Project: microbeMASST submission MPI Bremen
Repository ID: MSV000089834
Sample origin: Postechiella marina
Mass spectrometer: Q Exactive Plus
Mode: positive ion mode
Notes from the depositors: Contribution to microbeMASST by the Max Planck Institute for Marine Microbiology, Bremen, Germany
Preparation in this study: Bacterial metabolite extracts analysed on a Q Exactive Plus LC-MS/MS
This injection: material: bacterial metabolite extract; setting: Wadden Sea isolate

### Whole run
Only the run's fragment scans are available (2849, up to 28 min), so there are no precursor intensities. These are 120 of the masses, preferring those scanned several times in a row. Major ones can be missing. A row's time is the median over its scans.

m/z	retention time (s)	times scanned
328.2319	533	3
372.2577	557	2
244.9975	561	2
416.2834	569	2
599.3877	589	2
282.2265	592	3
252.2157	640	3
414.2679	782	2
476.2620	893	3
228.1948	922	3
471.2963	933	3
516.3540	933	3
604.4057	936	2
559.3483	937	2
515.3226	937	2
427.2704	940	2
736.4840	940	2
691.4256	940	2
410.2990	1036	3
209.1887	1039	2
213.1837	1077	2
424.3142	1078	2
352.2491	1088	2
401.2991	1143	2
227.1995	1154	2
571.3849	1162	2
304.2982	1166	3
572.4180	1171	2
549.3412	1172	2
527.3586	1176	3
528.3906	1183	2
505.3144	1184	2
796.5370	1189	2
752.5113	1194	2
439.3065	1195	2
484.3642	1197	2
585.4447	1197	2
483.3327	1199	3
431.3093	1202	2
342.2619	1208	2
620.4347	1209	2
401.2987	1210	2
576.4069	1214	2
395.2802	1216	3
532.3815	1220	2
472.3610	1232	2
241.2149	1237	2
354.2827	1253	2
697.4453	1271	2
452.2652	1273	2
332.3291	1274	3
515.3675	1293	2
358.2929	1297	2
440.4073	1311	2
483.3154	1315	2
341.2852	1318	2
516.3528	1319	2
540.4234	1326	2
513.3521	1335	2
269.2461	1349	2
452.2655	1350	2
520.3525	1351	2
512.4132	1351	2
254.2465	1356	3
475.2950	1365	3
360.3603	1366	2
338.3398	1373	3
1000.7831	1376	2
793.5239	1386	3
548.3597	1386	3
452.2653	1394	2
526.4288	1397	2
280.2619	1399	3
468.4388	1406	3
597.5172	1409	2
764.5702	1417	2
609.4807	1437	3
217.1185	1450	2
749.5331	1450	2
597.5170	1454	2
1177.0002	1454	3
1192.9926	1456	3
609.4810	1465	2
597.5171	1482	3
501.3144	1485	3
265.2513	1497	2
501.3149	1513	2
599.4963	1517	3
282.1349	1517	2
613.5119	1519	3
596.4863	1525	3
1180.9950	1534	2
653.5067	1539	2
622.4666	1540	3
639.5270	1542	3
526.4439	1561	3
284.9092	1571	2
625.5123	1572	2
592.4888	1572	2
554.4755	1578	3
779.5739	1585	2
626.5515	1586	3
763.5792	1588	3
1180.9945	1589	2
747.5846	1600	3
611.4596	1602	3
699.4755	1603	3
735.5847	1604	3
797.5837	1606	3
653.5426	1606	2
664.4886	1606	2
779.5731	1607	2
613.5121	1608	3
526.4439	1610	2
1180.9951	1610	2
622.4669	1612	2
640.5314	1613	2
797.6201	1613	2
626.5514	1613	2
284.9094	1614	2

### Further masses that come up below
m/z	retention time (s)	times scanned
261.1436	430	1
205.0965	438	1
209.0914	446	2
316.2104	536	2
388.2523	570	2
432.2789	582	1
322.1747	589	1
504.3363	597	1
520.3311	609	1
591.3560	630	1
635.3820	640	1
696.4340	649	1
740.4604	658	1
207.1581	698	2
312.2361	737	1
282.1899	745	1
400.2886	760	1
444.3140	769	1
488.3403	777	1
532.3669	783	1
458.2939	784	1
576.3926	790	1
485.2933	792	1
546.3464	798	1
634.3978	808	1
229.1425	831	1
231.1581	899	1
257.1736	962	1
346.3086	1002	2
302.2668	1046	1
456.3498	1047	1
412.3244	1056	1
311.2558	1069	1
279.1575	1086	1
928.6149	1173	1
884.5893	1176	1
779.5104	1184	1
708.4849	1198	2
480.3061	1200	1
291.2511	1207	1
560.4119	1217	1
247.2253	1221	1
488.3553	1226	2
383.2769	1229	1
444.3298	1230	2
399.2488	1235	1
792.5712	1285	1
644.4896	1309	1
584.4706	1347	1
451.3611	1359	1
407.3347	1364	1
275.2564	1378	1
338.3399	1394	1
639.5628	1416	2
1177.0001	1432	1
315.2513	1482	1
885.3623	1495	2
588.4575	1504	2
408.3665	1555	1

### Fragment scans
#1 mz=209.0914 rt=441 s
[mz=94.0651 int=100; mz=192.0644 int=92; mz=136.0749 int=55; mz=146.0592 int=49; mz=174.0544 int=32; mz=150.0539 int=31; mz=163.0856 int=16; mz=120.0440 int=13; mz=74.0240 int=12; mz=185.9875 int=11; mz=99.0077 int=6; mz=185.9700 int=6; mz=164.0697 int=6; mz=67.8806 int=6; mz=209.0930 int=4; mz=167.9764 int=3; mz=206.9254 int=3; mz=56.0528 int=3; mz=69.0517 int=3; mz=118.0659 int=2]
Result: Neutral formula C10H12N2O3 ([M+H]+); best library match Kynurenine, SMILES Nc1ccccc1C(=O)CC(N)C(=O)O.

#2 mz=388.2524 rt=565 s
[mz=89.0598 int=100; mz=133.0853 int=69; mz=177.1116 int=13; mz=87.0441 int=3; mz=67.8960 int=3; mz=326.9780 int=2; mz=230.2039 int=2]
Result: Octaethylene glycol, OCCOCCOCCOCCOCCOCCOCCOCCO; C16H34O9, [M+NH4]+. No standard was run. Estimated probability 0.91.
Candidates for C16H34O9 [M+NH4]+, with the chance of each:
Octaethylene glycol, OCCOCCOCCOCCOCCOCCOCCOCCO 91%
something else 9%

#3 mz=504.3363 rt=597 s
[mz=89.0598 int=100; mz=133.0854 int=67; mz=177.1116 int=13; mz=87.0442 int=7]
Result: Tentatively CCOCCOCCOCCOCCOCCOCCOCCOCCOCCOCCO (C22H46O11, [M+NH4]+). Estimated probability 0.63. Class: Organooxygen compounds.
Candidates for C22H46O11 [M+NH4]+, with the chance of each:
CCOCCOCCOCCOCCOCCOCCOCCOCCOCCOCCO 63%
OCCOCCOCCOCCOCCCCOCCOCCOCCOCCOCCO 3%
something else 34%

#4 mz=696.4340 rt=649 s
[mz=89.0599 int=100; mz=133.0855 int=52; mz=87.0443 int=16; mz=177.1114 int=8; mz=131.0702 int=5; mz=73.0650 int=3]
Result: [M+NH4]+ of C30H62O16, probably HO-PEG15-OH, OCCOCCOCCOCCOCCOCCOCCOCCOCCOCCOCCOCCOCCOCCOCCO. Estimated probability 0.89. Class: Organooxygen compounds.
Candidates for C30H62O16 [M+NH4]+, with the chance of each:
HO-PEG15-OH, OCCOCCOCCOCCOCCOCCOCCOCCOCCOCCOCCOCCOCCOCCOCCO 89%
something else 11%

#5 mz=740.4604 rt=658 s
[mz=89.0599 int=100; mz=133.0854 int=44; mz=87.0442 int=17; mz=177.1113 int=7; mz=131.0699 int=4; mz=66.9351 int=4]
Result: [M+NH4]+ of C32H66O17, probably HO-PEG16-OH, OCCOCCOCCOCCOCCOCCOCCOCCOCCOCCOCCOCCOCCOCCOCCOCCO. Estimated probability 0.84. Class: Organooxygen compounds.
Candidates for C32H66O17 [M+NH4]+, with the chance of each:
HO-PEG16-OH, OCCOCCOCCOCCOCCOCCOCCOCCOCCOCCOCCOCCOCCOCCOCCOCCO 84%
something else 16%

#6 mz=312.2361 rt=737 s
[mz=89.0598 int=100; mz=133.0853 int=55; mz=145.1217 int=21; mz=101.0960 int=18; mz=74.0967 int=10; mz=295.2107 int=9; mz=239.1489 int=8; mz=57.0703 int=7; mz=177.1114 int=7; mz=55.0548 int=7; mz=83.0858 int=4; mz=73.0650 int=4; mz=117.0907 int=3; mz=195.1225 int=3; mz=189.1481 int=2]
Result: [M+NH4]+ of C14H30O6, probably 2-[2-[2-[2-(2-butoxyethoxy)ethoxy]ethoxy]ethoxy]ethanol, CCCCOCCOCCOCCOCCOCCO. Estimated probability 0.75. Class: Organooxygen compounds.
Candidates for C14H30O6 [M+NH4]+, with the chance of each:
2-[2-[2-[2-(2-butoxyethoxy)ethoxy]ethoxy]ethoxy]ethanol, CCCCOCCOCCOCCOCCOCCO 75%
something else 25%

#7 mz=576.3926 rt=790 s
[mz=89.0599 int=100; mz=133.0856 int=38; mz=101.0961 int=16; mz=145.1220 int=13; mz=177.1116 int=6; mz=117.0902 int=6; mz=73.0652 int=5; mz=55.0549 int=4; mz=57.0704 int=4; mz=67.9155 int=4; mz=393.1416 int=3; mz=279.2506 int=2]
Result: Tentatively CCCCOCCOCCOCCOCCOCCOCCOCCOCCOCCOCCOCCO (C26H54O12, [M+NH4]+). Estimated probability 0.67. Class: Organooxygen compounds.
Candidates for C26H54O12 [M+NH4]+, with the chance of each:
CCCCOCCOCCOCCOCCOCCOCCOCCOCCOCCOCCOCCO 67%
something else 33%

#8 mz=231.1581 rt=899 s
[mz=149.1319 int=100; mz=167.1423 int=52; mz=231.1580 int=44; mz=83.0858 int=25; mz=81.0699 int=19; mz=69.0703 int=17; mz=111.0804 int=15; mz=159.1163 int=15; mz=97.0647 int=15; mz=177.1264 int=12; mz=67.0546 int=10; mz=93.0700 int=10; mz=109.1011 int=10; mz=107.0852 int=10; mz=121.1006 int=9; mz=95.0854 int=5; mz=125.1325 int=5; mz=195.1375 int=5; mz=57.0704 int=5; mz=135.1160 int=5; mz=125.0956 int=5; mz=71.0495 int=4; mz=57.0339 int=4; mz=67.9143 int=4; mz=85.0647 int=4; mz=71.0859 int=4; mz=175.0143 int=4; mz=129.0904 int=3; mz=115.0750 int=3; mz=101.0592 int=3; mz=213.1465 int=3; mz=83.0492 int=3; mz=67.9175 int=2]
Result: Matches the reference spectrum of Dodecanedioic acid. Formula C12H22O4, ion [M+H]+, structure O=C(O)CCCCCCCCCCC(=O)O. In shorthand, FA 12:1;O2. Branching and double-bond position are not determined by this spectrum. Compound class: Lipids and lipid-like molecules / Fatty Acyls.

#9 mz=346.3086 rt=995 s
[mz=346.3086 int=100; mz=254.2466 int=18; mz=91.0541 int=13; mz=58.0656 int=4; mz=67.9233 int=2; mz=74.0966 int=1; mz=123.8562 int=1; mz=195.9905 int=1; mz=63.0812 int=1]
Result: [M]+ of C23H40NO; a weak lead is CC(=O)CCCCCCCCCCCC[N+](C)(C)Cc1ccccc1 or something close to it. Estimated probability 0.61. Class: Benzene and substituted derivatives.

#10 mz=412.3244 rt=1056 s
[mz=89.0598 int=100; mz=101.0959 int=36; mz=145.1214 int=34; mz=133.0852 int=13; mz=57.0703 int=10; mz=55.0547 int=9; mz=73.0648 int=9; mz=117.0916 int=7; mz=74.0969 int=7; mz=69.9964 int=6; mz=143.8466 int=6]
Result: Tentatively CCCCOCCOCCOCCOCCOCCOCCOCCCC (C20H42O7, [M+NH4]+). Estimated probability 0.69. Class: Organooxygen compounds.
Candidates for C20H42O7 [M+NH4]+, with the chance of each:
CCCCOCCOCCOCCOCCOCCOCCOCCCC 69%
something else 31%

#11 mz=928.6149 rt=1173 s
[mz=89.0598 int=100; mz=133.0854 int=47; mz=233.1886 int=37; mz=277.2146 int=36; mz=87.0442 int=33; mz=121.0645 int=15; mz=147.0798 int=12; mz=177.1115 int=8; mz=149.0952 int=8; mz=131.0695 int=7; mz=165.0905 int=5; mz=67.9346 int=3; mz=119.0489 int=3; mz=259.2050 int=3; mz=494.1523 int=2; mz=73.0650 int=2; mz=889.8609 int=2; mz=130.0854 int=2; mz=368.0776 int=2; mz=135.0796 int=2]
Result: [M+NH4]+ of C46H86O17; a weak lead is CC(C)(C)CC(C)(C)c1ccc(OCCOCCOCCOCCOCCOCCOCCOCCOCCOCCOCCOCCOCCOCCOCCOCCO)cc1 or something close to it. Estimated probability 0.50.
Candidates for C46H86O17 [M+NH4]+, with the chance of each:
CC(C)(C)CC(C)(C)c1ccc(OCCOCCOCCOCCOCCOCCOCCOCCOCCOCCOCCOCCOCCOCCOCCOCCO)cc1 32%
CCCCCCCCc1ccc(OCCOCCOCCOCCOCCOCCOCCOCCOCCOCCOCCOCCOCCOCCOCCOCCO)cc1 14%
something else 54%

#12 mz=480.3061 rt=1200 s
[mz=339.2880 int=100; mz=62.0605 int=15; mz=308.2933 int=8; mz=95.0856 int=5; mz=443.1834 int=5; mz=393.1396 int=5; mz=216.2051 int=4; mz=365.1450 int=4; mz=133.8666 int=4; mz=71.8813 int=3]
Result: Lipid: LPE 18:1 (C23H46NO7P, [M+H]+).

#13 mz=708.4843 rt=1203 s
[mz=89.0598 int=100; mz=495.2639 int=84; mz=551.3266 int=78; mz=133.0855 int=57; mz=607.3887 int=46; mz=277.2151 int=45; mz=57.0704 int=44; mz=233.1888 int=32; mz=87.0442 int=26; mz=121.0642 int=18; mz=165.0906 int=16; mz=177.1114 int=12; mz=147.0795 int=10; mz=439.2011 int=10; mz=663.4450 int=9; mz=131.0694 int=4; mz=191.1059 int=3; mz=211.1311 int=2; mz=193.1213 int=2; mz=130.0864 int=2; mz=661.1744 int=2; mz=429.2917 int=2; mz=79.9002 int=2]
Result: Tentatively Octoxynol-11, CC(C)(C)CC(C)(C)c1ccc(OCCOCCOCCOCCOCCOCCOCCOCCOCCOCCOCCO)cc1 (C36H66O12, [M+NH4]+). Estimated probability 0.68. Class: Benzene and substituted derivatives. This scan alone may not settle the call.
Candidates for C36H66O12 [M+NH4]+, with the chance of each:
Octoxynol-11, CC(C)(C)CC(C)(C)c1ccc(OCCOCCOCCOCCOCCOCCOCCOCCOCCOCCOCCO)cc1 68%
CCCCCCCCc1ccc(OCCOCCOCCOCCOCCOCCOCCOCCOCCOCCOCCO)cc1 3%
something else 29%

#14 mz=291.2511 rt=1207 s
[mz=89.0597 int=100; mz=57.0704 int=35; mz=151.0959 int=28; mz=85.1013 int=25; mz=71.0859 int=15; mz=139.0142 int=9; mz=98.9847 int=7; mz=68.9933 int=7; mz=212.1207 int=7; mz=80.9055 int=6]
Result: Likely 2-[2-(2-decoxyethoxy)ethoxy]ethanol, CCCCCCCCCCOCCOCCOCCO or a close isomer (C16H34O4, [M+H]+). Estimated probability 0.71. Class: Organooxygen compounds.

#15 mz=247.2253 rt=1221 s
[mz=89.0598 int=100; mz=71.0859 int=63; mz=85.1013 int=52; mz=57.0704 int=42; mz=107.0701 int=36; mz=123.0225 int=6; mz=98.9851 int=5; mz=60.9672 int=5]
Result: [M+H]+ of C14H30O3; a weak lead is 2-(2-decoxyethoxy)ethanol, CCCCCCCCCCOCCOCCO or something close to it. Estimated probability 0.69. Class: Organooxygen compounds.

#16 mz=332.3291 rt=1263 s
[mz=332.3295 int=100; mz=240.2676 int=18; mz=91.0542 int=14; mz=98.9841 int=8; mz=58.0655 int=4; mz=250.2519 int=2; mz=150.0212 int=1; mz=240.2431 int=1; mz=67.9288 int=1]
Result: [M]+ of C23H42N: Benzyl-dimethyl-tetradecylammonium, CCCCCCCCCCCCCC[N+](C)(C)Cc1ccccc1, or an isomer much like it. Estimated probability 0.97. Class: Benzene and substituted derivatives.

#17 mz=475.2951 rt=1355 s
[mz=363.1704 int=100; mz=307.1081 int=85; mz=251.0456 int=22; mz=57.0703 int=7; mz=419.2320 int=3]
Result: Tentatively bis(2,4-ditert-butylphenyl) hydrogen phosphate, CC(C)(C)c1ccc(OP(=O)(O)Oc2ccc(C(C)(C)C)cc2C(C)(C)C)c(C(C)(C)C)c1 (C28H43O4P, [M+H]+). Estimated probability 0.59.
Candidates for C28H43O4P [M+H]+, with the chance of each:
bis(2,4-ditert-butylphenyl) hydrogen phosphate, CC(C)(C)c1ccc(OP(=O)(O)Oc2ccc(C(C)(C)C)cc2C(C)(C)C)c(C(C)(C)C)c1 59%
something else 41%

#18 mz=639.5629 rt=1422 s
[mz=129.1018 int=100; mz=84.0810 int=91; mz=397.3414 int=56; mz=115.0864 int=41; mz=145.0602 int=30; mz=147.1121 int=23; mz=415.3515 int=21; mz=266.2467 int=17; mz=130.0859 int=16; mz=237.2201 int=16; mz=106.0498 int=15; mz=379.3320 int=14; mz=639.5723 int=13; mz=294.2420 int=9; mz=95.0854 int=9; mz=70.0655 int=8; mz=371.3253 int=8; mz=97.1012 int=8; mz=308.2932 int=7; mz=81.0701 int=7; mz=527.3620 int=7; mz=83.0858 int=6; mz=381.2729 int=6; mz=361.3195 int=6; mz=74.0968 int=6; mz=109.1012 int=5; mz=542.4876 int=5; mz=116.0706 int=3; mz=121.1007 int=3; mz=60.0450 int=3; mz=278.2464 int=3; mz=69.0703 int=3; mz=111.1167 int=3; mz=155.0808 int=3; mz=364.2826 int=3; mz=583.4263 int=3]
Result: [M+H]+ of C38H74N2O5; a weak lead is 5-amino-2-(9-tridecanoyloxyicosanoylamino)pentanoic acid, CCCCCCCCCCCCC(=O)OC(CCCCCCCCCCC)CCCCCCCC(=O)NC(CCCN)C(=O)O or something close to it. Estimated probability 0.51.

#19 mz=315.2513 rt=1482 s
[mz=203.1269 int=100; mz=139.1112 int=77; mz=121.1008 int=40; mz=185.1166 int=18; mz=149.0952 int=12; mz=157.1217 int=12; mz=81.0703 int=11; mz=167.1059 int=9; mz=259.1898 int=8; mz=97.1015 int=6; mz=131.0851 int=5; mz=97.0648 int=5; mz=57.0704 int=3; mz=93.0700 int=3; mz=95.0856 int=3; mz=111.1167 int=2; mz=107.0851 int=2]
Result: [M+H]+ of Dibutyl sebacate (C18H34O4); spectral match. C(CCCCC(=O)OCCCC)CCCC(=O)OCCCC. Compound class: Lipids and lipid-like molecules / Fatty Acyls.

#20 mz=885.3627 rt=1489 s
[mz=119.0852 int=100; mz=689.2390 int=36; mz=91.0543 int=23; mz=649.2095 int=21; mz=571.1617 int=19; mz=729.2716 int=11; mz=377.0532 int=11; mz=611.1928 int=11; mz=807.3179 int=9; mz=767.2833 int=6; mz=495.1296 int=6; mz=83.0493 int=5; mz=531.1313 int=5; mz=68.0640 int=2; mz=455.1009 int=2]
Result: Tentatively CC(C)(c1ccccc1)c1ccc(OP2(=O)OCC3(CO2)COP(=O)(Oc2ccc(C(C)(C)c4ccccc4)cc2C(C)(C)c2ccccc2)OC3)c(C(C)(C)c2ccccc2)c1 (C53H58O8P2, [M+H]+). Estimated probability 0.57.
Candidates for C53H58O8P2 [M+H]+, with the chance of each:
CC(C)(c1ccccc1)c1ccc(OP2(=O)OCC3(CO2)COP(=O)(Oc2ccc(C(C)(C)c4ccccc4)cc2C(C)(C)c2ccccc2)OC3)c(C(C)(C)c2ccccc2)c1 57%
something else 43%

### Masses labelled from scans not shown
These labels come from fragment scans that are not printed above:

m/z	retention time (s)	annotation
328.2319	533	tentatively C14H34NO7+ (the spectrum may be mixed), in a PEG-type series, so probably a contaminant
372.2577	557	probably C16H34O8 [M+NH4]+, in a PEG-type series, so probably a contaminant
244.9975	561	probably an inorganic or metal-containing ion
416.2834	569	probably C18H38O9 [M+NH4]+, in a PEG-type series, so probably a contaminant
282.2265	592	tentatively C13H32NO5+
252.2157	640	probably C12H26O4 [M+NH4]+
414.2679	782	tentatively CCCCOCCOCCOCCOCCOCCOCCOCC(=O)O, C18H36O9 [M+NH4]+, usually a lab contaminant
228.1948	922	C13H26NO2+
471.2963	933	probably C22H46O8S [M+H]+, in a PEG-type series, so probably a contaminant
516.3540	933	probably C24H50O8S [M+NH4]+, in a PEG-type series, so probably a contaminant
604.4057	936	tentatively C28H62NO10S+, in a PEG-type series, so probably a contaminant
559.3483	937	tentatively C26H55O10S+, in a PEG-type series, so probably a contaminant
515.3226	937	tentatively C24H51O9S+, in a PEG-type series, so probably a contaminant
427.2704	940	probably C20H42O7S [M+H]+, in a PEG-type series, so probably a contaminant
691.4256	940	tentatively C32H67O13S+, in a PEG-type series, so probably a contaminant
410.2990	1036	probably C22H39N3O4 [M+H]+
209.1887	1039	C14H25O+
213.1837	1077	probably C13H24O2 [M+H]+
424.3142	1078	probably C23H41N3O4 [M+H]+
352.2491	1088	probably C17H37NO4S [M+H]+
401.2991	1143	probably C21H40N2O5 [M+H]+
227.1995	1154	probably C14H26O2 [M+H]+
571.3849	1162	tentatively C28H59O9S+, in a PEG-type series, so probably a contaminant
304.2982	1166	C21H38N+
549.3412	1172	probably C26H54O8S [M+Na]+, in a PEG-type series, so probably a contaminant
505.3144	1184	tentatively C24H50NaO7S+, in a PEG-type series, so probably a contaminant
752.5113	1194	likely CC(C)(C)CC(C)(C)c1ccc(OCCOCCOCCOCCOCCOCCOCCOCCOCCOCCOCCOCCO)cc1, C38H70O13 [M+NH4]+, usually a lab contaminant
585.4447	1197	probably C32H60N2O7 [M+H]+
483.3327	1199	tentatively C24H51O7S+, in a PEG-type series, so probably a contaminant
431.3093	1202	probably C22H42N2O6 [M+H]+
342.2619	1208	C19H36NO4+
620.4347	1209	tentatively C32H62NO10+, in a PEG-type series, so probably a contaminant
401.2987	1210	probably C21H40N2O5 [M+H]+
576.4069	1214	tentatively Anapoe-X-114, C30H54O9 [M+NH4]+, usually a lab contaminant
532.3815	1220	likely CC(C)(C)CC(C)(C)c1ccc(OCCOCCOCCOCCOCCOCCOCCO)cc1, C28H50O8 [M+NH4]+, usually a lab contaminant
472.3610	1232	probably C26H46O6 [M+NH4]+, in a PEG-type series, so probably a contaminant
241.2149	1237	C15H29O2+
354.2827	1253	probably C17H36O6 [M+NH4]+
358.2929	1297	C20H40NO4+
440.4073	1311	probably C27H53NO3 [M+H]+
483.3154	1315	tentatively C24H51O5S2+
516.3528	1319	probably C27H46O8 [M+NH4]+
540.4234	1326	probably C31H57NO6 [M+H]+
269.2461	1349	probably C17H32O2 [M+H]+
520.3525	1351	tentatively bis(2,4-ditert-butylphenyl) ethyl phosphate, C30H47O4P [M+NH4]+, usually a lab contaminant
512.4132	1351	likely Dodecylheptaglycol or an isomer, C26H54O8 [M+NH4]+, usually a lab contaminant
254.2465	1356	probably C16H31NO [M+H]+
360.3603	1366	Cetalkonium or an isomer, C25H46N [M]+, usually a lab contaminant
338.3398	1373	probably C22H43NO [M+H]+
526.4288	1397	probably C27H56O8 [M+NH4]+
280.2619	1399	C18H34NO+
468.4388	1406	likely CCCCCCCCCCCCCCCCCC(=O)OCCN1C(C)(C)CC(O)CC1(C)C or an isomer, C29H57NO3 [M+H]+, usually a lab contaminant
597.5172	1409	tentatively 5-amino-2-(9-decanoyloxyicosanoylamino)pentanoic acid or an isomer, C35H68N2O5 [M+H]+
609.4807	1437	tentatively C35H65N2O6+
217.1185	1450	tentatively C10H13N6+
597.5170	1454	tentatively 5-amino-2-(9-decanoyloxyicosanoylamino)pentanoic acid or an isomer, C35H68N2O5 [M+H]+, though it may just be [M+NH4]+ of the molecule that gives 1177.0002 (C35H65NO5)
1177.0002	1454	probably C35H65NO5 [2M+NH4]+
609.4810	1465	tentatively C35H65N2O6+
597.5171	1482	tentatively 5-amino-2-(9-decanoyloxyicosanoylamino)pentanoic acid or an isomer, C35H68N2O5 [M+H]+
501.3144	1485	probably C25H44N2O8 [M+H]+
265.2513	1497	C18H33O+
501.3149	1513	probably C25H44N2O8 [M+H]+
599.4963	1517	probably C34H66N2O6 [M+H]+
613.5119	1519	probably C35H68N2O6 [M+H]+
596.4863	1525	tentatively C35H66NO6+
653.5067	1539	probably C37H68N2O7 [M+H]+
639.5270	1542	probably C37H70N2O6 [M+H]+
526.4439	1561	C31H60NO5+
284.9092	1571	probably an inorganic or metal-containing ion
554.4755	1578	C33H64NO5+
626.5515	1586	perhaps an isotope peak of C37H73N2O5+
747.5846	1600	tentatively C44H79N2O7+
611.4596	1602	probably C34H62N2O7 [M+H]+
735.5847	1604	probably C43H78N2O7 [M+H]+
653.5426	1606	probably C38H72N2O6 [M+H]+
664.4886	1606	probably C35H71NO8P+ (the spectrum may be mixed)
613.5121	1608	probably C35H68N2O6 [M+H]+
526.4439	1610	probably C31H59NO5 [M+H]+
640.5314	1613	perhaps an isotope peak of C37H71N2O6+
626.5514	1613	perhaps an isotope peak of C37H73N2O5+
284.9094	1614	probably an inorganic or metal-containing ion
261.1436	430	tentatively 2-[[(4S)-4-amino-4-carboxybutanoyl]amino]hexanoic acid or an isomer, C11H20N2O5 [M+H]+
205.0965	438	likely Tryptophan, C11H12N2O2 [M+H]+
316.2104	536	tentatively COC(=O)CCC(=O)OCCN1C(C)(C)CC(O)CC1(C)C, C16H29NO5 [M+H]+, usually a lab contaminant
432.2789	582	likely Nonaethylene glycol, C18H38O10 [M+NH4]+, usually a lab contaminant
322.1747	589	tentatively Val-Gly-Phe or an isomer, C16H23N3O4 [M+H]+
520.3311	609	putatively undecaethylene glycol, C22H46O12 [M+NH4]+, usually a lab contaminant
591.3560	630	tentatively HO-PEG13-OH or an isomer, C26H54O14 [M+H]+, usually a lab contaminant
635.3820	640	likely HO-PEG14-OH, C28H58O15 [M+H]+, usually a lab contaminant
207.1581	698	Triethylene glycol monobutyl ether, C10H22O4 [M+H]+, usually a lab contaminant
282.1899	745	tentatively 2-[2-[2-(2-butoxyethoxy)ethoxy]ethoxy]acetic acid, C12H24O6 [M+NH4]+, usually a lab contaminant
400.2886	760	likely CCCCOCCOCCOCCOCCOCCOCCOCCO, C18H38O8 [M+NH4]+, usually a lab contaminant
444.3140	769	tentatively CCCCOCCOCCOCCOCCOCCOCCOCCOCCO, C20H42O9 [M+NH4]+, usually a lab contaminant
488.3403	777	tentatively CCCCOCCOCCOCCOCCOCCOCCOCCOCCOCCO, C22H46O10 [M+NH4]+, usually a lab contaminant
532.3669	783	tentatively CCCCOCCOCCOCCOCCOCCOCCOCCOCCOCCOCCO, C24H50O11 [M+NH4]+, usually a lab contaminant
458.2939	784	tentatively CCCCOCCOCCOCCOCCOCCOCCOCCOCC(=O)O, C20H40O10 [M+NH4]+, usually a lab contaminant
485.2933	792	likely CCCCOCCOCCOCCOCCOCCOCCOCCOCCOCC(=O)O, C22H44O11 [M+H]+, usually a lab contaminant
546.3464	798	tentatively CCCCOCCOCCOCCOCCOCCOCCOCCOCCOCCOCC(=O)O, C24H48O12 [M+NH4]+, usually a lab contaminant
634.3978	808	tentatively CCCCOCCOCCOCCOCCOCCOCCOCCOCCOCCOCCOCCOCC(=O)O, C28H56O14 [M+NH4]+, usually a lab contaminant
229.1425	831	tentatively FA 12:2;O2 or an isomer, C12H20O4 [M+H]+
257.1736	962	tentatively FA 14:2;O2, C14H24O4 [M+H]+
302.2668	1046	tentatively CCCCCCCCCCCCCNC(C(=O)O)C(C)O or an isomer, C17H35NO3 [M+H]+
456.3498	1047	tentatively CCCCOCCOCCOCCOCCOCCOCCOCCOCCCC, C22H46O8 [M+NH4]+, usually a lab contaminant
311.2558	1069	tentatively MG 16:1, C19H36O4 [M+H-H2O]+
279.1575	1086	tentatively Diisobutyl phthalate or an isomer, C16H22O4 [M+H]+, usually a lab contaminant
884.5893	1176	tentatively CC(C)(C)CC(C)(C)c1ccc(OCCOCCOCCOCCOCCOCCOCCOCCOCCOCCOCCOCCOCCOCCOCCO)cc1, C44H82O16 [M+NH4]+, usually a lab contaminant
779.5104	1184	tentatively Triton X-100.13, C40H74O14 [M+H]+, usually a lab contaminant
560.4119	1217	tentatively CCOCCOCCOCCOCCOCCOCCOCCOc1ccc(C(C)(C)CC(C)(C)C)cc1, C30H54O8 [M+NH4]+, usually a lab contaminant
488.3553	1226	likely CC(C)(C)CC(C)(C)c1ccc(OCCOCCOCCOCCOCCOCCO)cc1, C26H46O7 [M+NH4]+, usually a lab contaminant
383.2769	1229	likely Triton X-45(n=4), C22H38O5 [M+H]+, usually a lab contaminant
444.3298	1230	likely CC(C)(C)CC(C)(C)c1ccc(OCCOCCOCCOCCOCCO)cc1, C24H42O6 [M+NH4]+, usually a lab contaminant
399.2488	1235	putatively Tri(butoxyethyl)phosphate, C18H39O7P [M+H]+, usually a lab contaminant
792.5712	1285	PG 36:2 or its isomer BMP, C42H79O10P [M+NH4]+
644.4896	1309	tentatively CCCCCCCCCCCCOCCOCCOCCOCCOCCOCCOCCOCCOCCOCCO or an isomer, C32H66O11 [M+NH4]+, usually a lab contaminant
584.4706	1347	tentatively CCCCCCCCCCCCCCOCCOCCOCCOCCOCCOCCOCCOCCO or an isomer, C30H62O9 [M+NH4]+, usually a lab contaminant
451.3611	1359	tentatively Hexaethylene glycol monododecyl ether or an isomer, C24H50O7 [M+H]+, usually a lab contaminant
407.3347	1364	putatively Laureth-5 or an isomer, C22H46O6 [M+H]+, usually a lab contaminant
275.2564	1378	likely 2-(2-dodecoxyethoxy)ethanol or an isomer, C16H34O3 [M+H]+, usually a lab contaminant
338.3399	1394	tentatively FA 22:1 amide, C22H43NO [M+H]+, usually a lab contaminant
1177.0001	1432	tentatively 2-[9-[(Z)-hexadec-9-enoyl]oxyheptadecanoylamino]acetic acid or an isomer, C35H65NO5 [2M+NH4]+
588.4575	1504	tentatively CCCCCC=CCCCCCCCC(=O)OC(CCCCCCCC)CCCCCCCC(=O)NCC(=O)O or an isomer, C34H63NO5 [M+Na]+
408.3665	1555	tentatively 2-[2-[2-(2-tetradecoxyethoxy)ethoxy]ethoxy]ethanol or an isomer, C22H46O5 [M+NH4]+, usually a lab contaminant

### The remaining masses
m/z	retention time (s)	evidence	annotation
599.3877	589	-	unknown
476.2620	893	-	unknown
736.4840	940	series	probably an ethoxylated polymer, in a series with steps of C2H4O
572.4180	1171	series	probably an ethoxylated polymer, in a series with steps of C2H4O
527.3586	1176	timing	probably [M+H]+ of the molecule that gives 549.3412 (C26H54O8S), in a PEG-type series, so probably a contaminant
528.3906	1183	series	probably an ethoxylated polymer, in a series with steps of C2H4O
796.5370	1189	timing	probably [M+NH4]+ of the molecule that gives 779.5104 (tentatively Triton X-100.13), usually a lab contaminant
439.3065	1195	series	probably an ethoxylated polymer, in a series with steps of C2H4O
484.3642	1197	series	probably an ethoxylated polymer, in a series with steps of C2H4O
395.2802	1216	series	probably an ethoxylated polymer, in a series with steps of C2H4O
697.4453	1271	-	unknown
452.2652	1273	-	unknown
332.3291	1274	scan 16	Benzyl-dimethyl-tetradecylammonium or an isomer, C23H42N [M]+, usually a lab contaminant
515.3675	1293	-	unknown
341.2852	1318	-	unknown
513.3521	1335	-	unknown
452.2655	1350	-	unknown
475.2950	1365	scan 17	tentatively bis(2,4-ditert-butylphenyl) hydrogen phosphate, C28H43O4P [M+H]+, usually a lab contaminant
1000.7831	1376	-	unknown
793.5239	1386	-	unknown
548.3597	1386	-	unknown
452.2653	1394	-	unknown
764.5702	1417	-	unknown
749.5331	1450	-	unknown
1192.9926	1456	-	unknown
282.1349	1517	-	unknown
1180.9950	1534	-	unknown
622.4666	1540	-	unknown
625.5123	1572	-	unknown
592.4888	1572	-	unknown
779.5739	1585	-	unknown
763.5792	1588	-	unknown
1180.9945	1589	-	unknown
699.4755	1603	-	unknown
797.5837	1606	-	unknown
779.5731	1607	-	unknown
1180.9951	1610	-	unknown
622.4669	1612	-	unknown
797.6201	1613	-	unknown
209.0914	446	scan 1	putatively Kynurenine, C10H12N2O3 [M+H]+
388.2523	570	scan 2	Octaethylene glycol, C16H34O9 [M+NH4]+, usually a lab contaminant
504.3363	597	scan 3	tentatively CCOCCOCCOCCOCCOCCOCCOCCOCCOCCOCCO, C22H46O11 [M+NH4]+, usually a lab contaminant
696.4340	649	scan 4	likely HO-PEG15-OH, C30H62O16 [M+NH4]+, usually a lab contaminant
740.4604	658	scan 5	likely HO-PEG16-OH, C32H66O17 [M+NH4]+, usually a lab contaminant
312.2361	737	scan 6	likely 2-[2-[2-[2-(2-butoxyethoxy)ethoxy]ethoxy]ethoxy]ethanol, C14H30O6 [M+NH4]+, usually a lab contaminant
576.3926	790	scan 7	tentatively CCCCOCCOCCOCCOCCOCCOCCOCCOCCOCCOCCOCCO, C26H54O12 [M+NH4]+, usually a lab contaminant
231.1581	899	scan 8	putatively Dodecanedioic acid or an isomer, C12H22O4 [M+H]+
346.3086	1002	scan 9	tentatively CC(=O)CCCCCCCCCCCC[N+](C)(C)Cc1ccccc1 or an isomer, C23H40NO [M]+, usually a lab contaminant
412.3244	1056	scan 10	tentatively CCCCOCCOCCOCCOCCOCCOCCOCCCC, C20H42O7 [M+NH4]+, usually a lab contaminant
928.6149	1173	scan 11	tentatively CC(C)(C)CC(C)(C)c1ccc(OCCOCCOCCOCCOCCOCCOCCOCCOCCOCCOCCOCCOCCOCCOCCOCCO)cc1 or an isomer, C46H86O17 [M+NH4]+, usually a lab contaminant
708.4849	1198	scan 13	tentatively Octoxynol-11, C36H66O12 [M+NH4]+, usually a lab contaminant
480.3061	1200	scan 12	LPE 18:1, C23H46NO7P [M+H]+
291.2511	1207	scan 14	likely 2-[2-(2-decoxyethoxy)ethoxy]ethanol or an isomer, C16H34O4 [M+H]+, usually a lab contaminant
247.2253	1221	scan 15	tentatively 2-(2-decoxyethoxy)ethanol or an isomer, C14H30O3 [M+H]+, usually a lab contaminant
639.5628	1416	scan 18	tentatively 5-amino-2-(9-tridecanoyloxyicosanoylamino)pentanoic acid or an isomer, C38H74N2O5 [M+H]+
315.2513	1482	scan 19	putatively Dibutyl sebacate, C18H34O4 [M+H]+, usually a lab contaminant
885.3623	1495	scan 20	tentatively CC(C)(c1ccccc1)c1ccc(OP2(=O)OCC3(CO2)COP(=O)(Oc2ccc(C(C)(C)c4ccccc4)cc2C(C)(C)c2ccccc2)OC3)c(C(C)(C)c2ccccc2)c1, C53H58O8P2 [M+H]+, usually a lab contaminant

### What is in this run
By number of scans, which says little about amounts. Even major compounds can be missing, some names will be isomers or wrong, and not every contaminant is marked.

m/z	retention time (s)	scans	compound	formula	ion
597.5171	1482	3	tentatively 5-amino-2-(9-decanoyloxyicosanoylamino)pentanoic acid or an isomer	C35H68N2O5	[M+H]+
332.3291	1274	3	Benzyl-dimethyl-tetradecylammonium or an isomer, usually a lab contaminant	C23H42N	[M]+
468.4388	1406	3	likely CCCCCCCCCCCCCCCCCC(=O)OCCN1C(C)(C)CC(O)CC1(C)C or an isomer, usually a lab contaminant	C29H57NO3	[M+H]+
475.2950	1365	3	tentatively bis(2,4-ditert-butylphenyl) hydrogen phosphate, usually a lab contaminant	C28H43O4P	[M+H]+
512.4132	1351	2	likely Dodecylheptaglycol or an isomer, usually a lab contaminant	C26H54O8	[M+NH4]+
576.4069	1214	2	tentatively Anapoe-X-114, usually a lab contaminant	C30H54O9	[M+NH4]+
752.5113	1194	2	likely CC(C)(C)CC(C)(C)c1ccc(OCCOCCOCCOCCOCCOCCOCCOCCOCCOCCOCCOCCO)cc1, usually a lab contaminant	C38H70O13	[M+NH4]+
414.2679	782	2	tentatively CCCCOCCOCCOCCOCCOCCOCCOCC(=O)O, usually a lab contaminant	C18H36O9	[M+NH4]+
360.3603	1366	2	Cetalkonium or an isomer, usually a lab contaminant	C25H46N	[M]+
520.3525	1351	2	tentatively bis(2,4-ditert-butylphenyl) ethyl phosphate, usually a lab contaminant	C30H47O4P	[M+NH4]+
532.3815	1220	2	likely CC(C)(C)CC(C)(C)c1ccc(OCCOCCOCCOCCOCCOCCOCCO)cc1, usually a lab contaminant	C28H50O8	[M+NH4]+
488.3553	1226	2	likely CC(C)(C)CC(C)(C)c1ccc(OCCOCCOCCOCCOCCOCCO)cc1, usually a lab contaminant	C26H46O7	[M+NH4]+
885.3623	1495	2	tentatively CC(C)(c1ccccc1)c1ccc(OP2(=O)OCC3(CO2)COP(=O)(Oc2ccc(C(C)(C)c4ccccc4)cc2C(C)(C)c2ccccc2)OC3)c(C(C)(C)c2ccccc2)c1, usually a lab contaminant	C53H58O8P2	[M+H]+
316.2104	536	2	tentatively COC(=O)CCC(=O)OCCN1C(C)(C)CC(O)CC1(C)C, usually a lab contaminant	C16H29NO5	[M+H]+
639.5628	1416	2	tentatively 5-amino-2-(9-tridecanoyloxyicosanoylamino)pentanoic acid or an isomer	C38H74N2O5	[M+H]+
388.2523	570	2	Octaethylene glycol, usually a lab contaminant	C16H34O9	[M+NH4]+
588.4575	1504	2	tentatively CCCCCC=CCCCCCCCC(=O)OC(CCCCCCCC)CCCCCCCC(=O)NCC(=O)O or an isomer	C34H63NO5	[M+Na]+
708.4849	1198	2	tentatively Octoxynol-11, usually a lab contaminant	C36H66O12	[M+NH4]+
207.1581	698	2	Triethylene glycol monobutyl ether, usually a lab contaminant	C10H22O4	[M+H]+
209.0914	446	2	putatively Kynurenine	C10H12N2O3	[M+H]+
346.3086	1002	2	tentatively CC(=O)CCCCCCCCCCCC[N+](C)(C)Cc1ccccc1 or an isomer, usually a lab contaminant	C23H40NO	[M]+
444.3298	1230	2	likely CC(C)(C)CC(C)(C)c1ccc(OCCOCCOCCOCCOCCO)cc1, usually a lab contaminant	C24H42O6	[M+NH4]+
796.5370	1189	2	tentatively Triton X-100.13, usually a lab contaminant	C40H74O14	probably [M+NH4]+
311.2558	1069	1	tentatively MG 16:1	C19H36O4	[M+H-H2O]+
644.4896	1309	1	tentatively CCCCCCCCCCCCOCCOCCOCCOCCOCCOCCOCCOCCOCCOCCO or an isomer, usually a lab contaminant	C32H66O11	[M+NH4]+
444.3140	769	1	tentatively CCCCOCCOCCOCCOCCOCCOCCOCCOCCO, usually a lab contaminant	C20H42O9	[M+NH4]+
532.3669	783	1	tentatively CCCCOCCOCCOCCOCCOCCOCCOCCOCCOCCOCCO, usually a lab contaminant	C24H50O11	[M+NH4]+
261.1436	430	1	tentatively 2-[[(4S)-4-amino-4-carboxybutanoyl]amino]hexanoic acid or an isomer	C11H20N2O5	[M+H]+
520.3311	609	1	putatively undecaethylene glycol, usually a lab contaminant	C22H46O12	[M+NH4]+
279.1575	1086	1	tentatively Diisobutyl phthalate or an isomer, usually a lab contaminant	C16H22O4	[M+H]+
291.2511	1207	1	likely 2-[2-(2-decoxyethoxy)ethoxy]ethanol or an isomer, usually a lab contaminant	C16H34O4	[M+H]+
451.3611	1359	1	tentatively Hexaethylene glycol monododecyl ether or an isomer, usually a lab contaminant	C24H50O7	[M+H]+
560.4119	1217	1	tentatively CCOCCOCCOCCOCCOCCOCCOCCOc1ccc(C(C)(C)CC(C)(C)C)cc1, usually a lab contaminant	C30H54O8	[M+NH4]+
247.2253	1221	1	tentatively 2-(2-decoxyethoxy)ethanol or an isomer, usually a lab contaminant	C14H30O3	[M+H]+
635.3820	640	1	likely HO-PEG14-OH, usually a lab contaminant	C28H58O15	[M+H]+
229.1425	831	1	tentatively FA 12:2;O2 or an isomer	C12H20O4	[M+H]+
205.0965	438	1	likely Tryptophan	C11H12N2O2	[M+H]+
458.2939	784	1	tentatively CCCCOCCOCCOCCOCCOCCOCCOCCOCC(=O)O, usually a lab contaminant	C20H40O10	[M+NH4]+
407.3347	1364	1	putatively Laureth-5 or an isomer, usually a lab contaminant	C22H46O6	[M+H]+
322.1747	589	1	tentatively Val-Gly-Phe or an isomer	C16H23N3O4	[M+H]+
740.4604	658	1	likely HO-PEG16-OH, usually a lab contaminant	C32H66O17	[M+NH4]+
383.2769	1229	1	likely Triton X-45(n=4), usually a lab contaminant	C22H38O5	[M+H]+
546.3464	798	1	tentatively CCCCOCCOCCOCCOCCOCCOCCOCCOCCOCCOCC(=O)O, usually a lab contaminant	C24H48O12	[M+NH4]+
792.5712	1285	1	PG 36:2 or its isomer BMP	C42H79O10P	[M+NH4]+
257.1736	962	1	tentatively FA 14:2;O2	C14H24O4	[M+H]+
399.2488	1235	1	putatively Tri(butoxyethyl)phosphate, usually a lab contaminant	C18H39O7P	[M+H]+
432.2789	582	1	likely Nonaethylene glycol, usually a lab contaminant	C18H38O10	[M+NH4]+
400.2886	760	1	likely CCCCOCCOCCOCCOCCOCCOCCOCCO, usually a lab contaminant	C18H38O8	[M+NH4]+
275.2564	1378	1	likely 2-(2-dodecoxyethoxy)ethanol or an isomer, usually a lab contaminant	C16H34O3	[M+H]+
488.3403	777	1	tentatively CCCCOCCOCCOCCOCCOCCOCCOCCOCCOCCO, usually a lab contaminant	C22H46O10	[M+NH4]+
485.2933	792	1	likely CCCCOCCOCCOCCOCCOCCOCCOCCOCCOCC(=O)O, usually a lab contaminant	C22H44O11	[M+H]+
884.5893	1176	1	tentatively CC(C)(C)CC(C)(C)c1ccc(OCCOCCOCCOCCOCCOCCOCCOCCOCCOCCOCCOCCOCCOCCOCCO)cc1, usually a lab contaminant	C44H82O16	[M+NH4]+
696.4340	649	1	likely HO-PEG15-OH, usually a lab contaminant	C30H62O16	[M+NH4]+
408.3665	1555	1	tentatively 2-[2-[2-(2-tetradecoxyethoxy)ethoxy]ethoxy]ethanol or an isomer, usually a lab contaminant	C22H46O5	[M+NH4]+
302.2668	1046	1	tentatively CCCCCCCCCCCCCNC(C(=O)O)C(C)O or an isomer	C17H35NO3	[M+H]+
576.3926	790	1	tentatively CCCCOCCOCCOCCOCCOCCOCCOCCOCCOCCOCCOCCO, usually a lab contaminant	C26H54O12	[M+NH4]+
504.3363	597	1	tentatively CCOCCOCCOCCOCCOCCOCCOCCOCCOCCOCCO, usually a lab contaminant	C22H46O11	[M+NH4]+
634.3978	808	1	tentatively CCCCOCCOCCOCCOCCOCCOCCOCCOCCOCCOCCOCCOCC(=O)O, usually a lab contaminant	C28H56O14	[M+NH4]+
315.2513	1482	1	putatively Dibutyl sebacate, usually a lab contaminant	C18H34O4	[M+H]+
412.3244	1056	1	tentatively CCCCOCCOCCOCCOCCOCCOCCOCCCC, usually a lab contaminant	C20H42O7	[M+NH4]+
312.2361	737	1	likely 2-[2-[2-[2-(2-butoxyethoxy)ethoxy]ethoxy]ethoxy]ethanol, usually a lab contaminant	C14H30O6	[M+NH4]+
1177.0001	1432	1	tentatively 2-[9-[(Z)-hexadec-9-enoyl]oxyheptadecanoylamino]acetic acid or an isomer	C35H65NO5	[2M+NH4]+
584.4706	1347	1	tentatively CCCCCCCCCCCCCCOCCOCCOCCOCCOCCOCCOCCOCCO or an isomer, usually a lab contaminant	C30H62O9	[M+NH4]+
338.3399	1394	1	tentatively FA 22:1 amide, usually a lab contaminant	C22H43NO	[M+H]+
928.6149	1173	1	tentatively CC(C)(C)CC(C)(C)c1ccc(OCCOCCOCCOCCOCCOCCOCCOCCOCCOCCOCCOCCOCCOCCOCCOCCO)cc1 or an isomer, usually a lab contaminant	C46H86O17	[M+NH4]+
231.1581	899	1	putatively Dodecanedioic acid or an isomer	C12H22O4	[M+H]+
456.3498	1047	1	tentatively CCCCOCCOCCOCCOCCOCCOCCOCCOCCCC, usually a lab contaminant	C22H46O8	[M+NH4]+
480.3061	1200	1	LPE 18:1	C23H46NO7P	[M+H]+
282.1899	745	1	tentatively 2-[2-[2-(2-butoxyethoxy)ethoxy]ethoxy]acetic acid, usually a lab contaminant	C12H24O6	[M+NH4]+
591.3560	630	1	tentatively HO-PEG13-OH or an isomer, usually a lab contaminant	C26H54O14	[M+H]+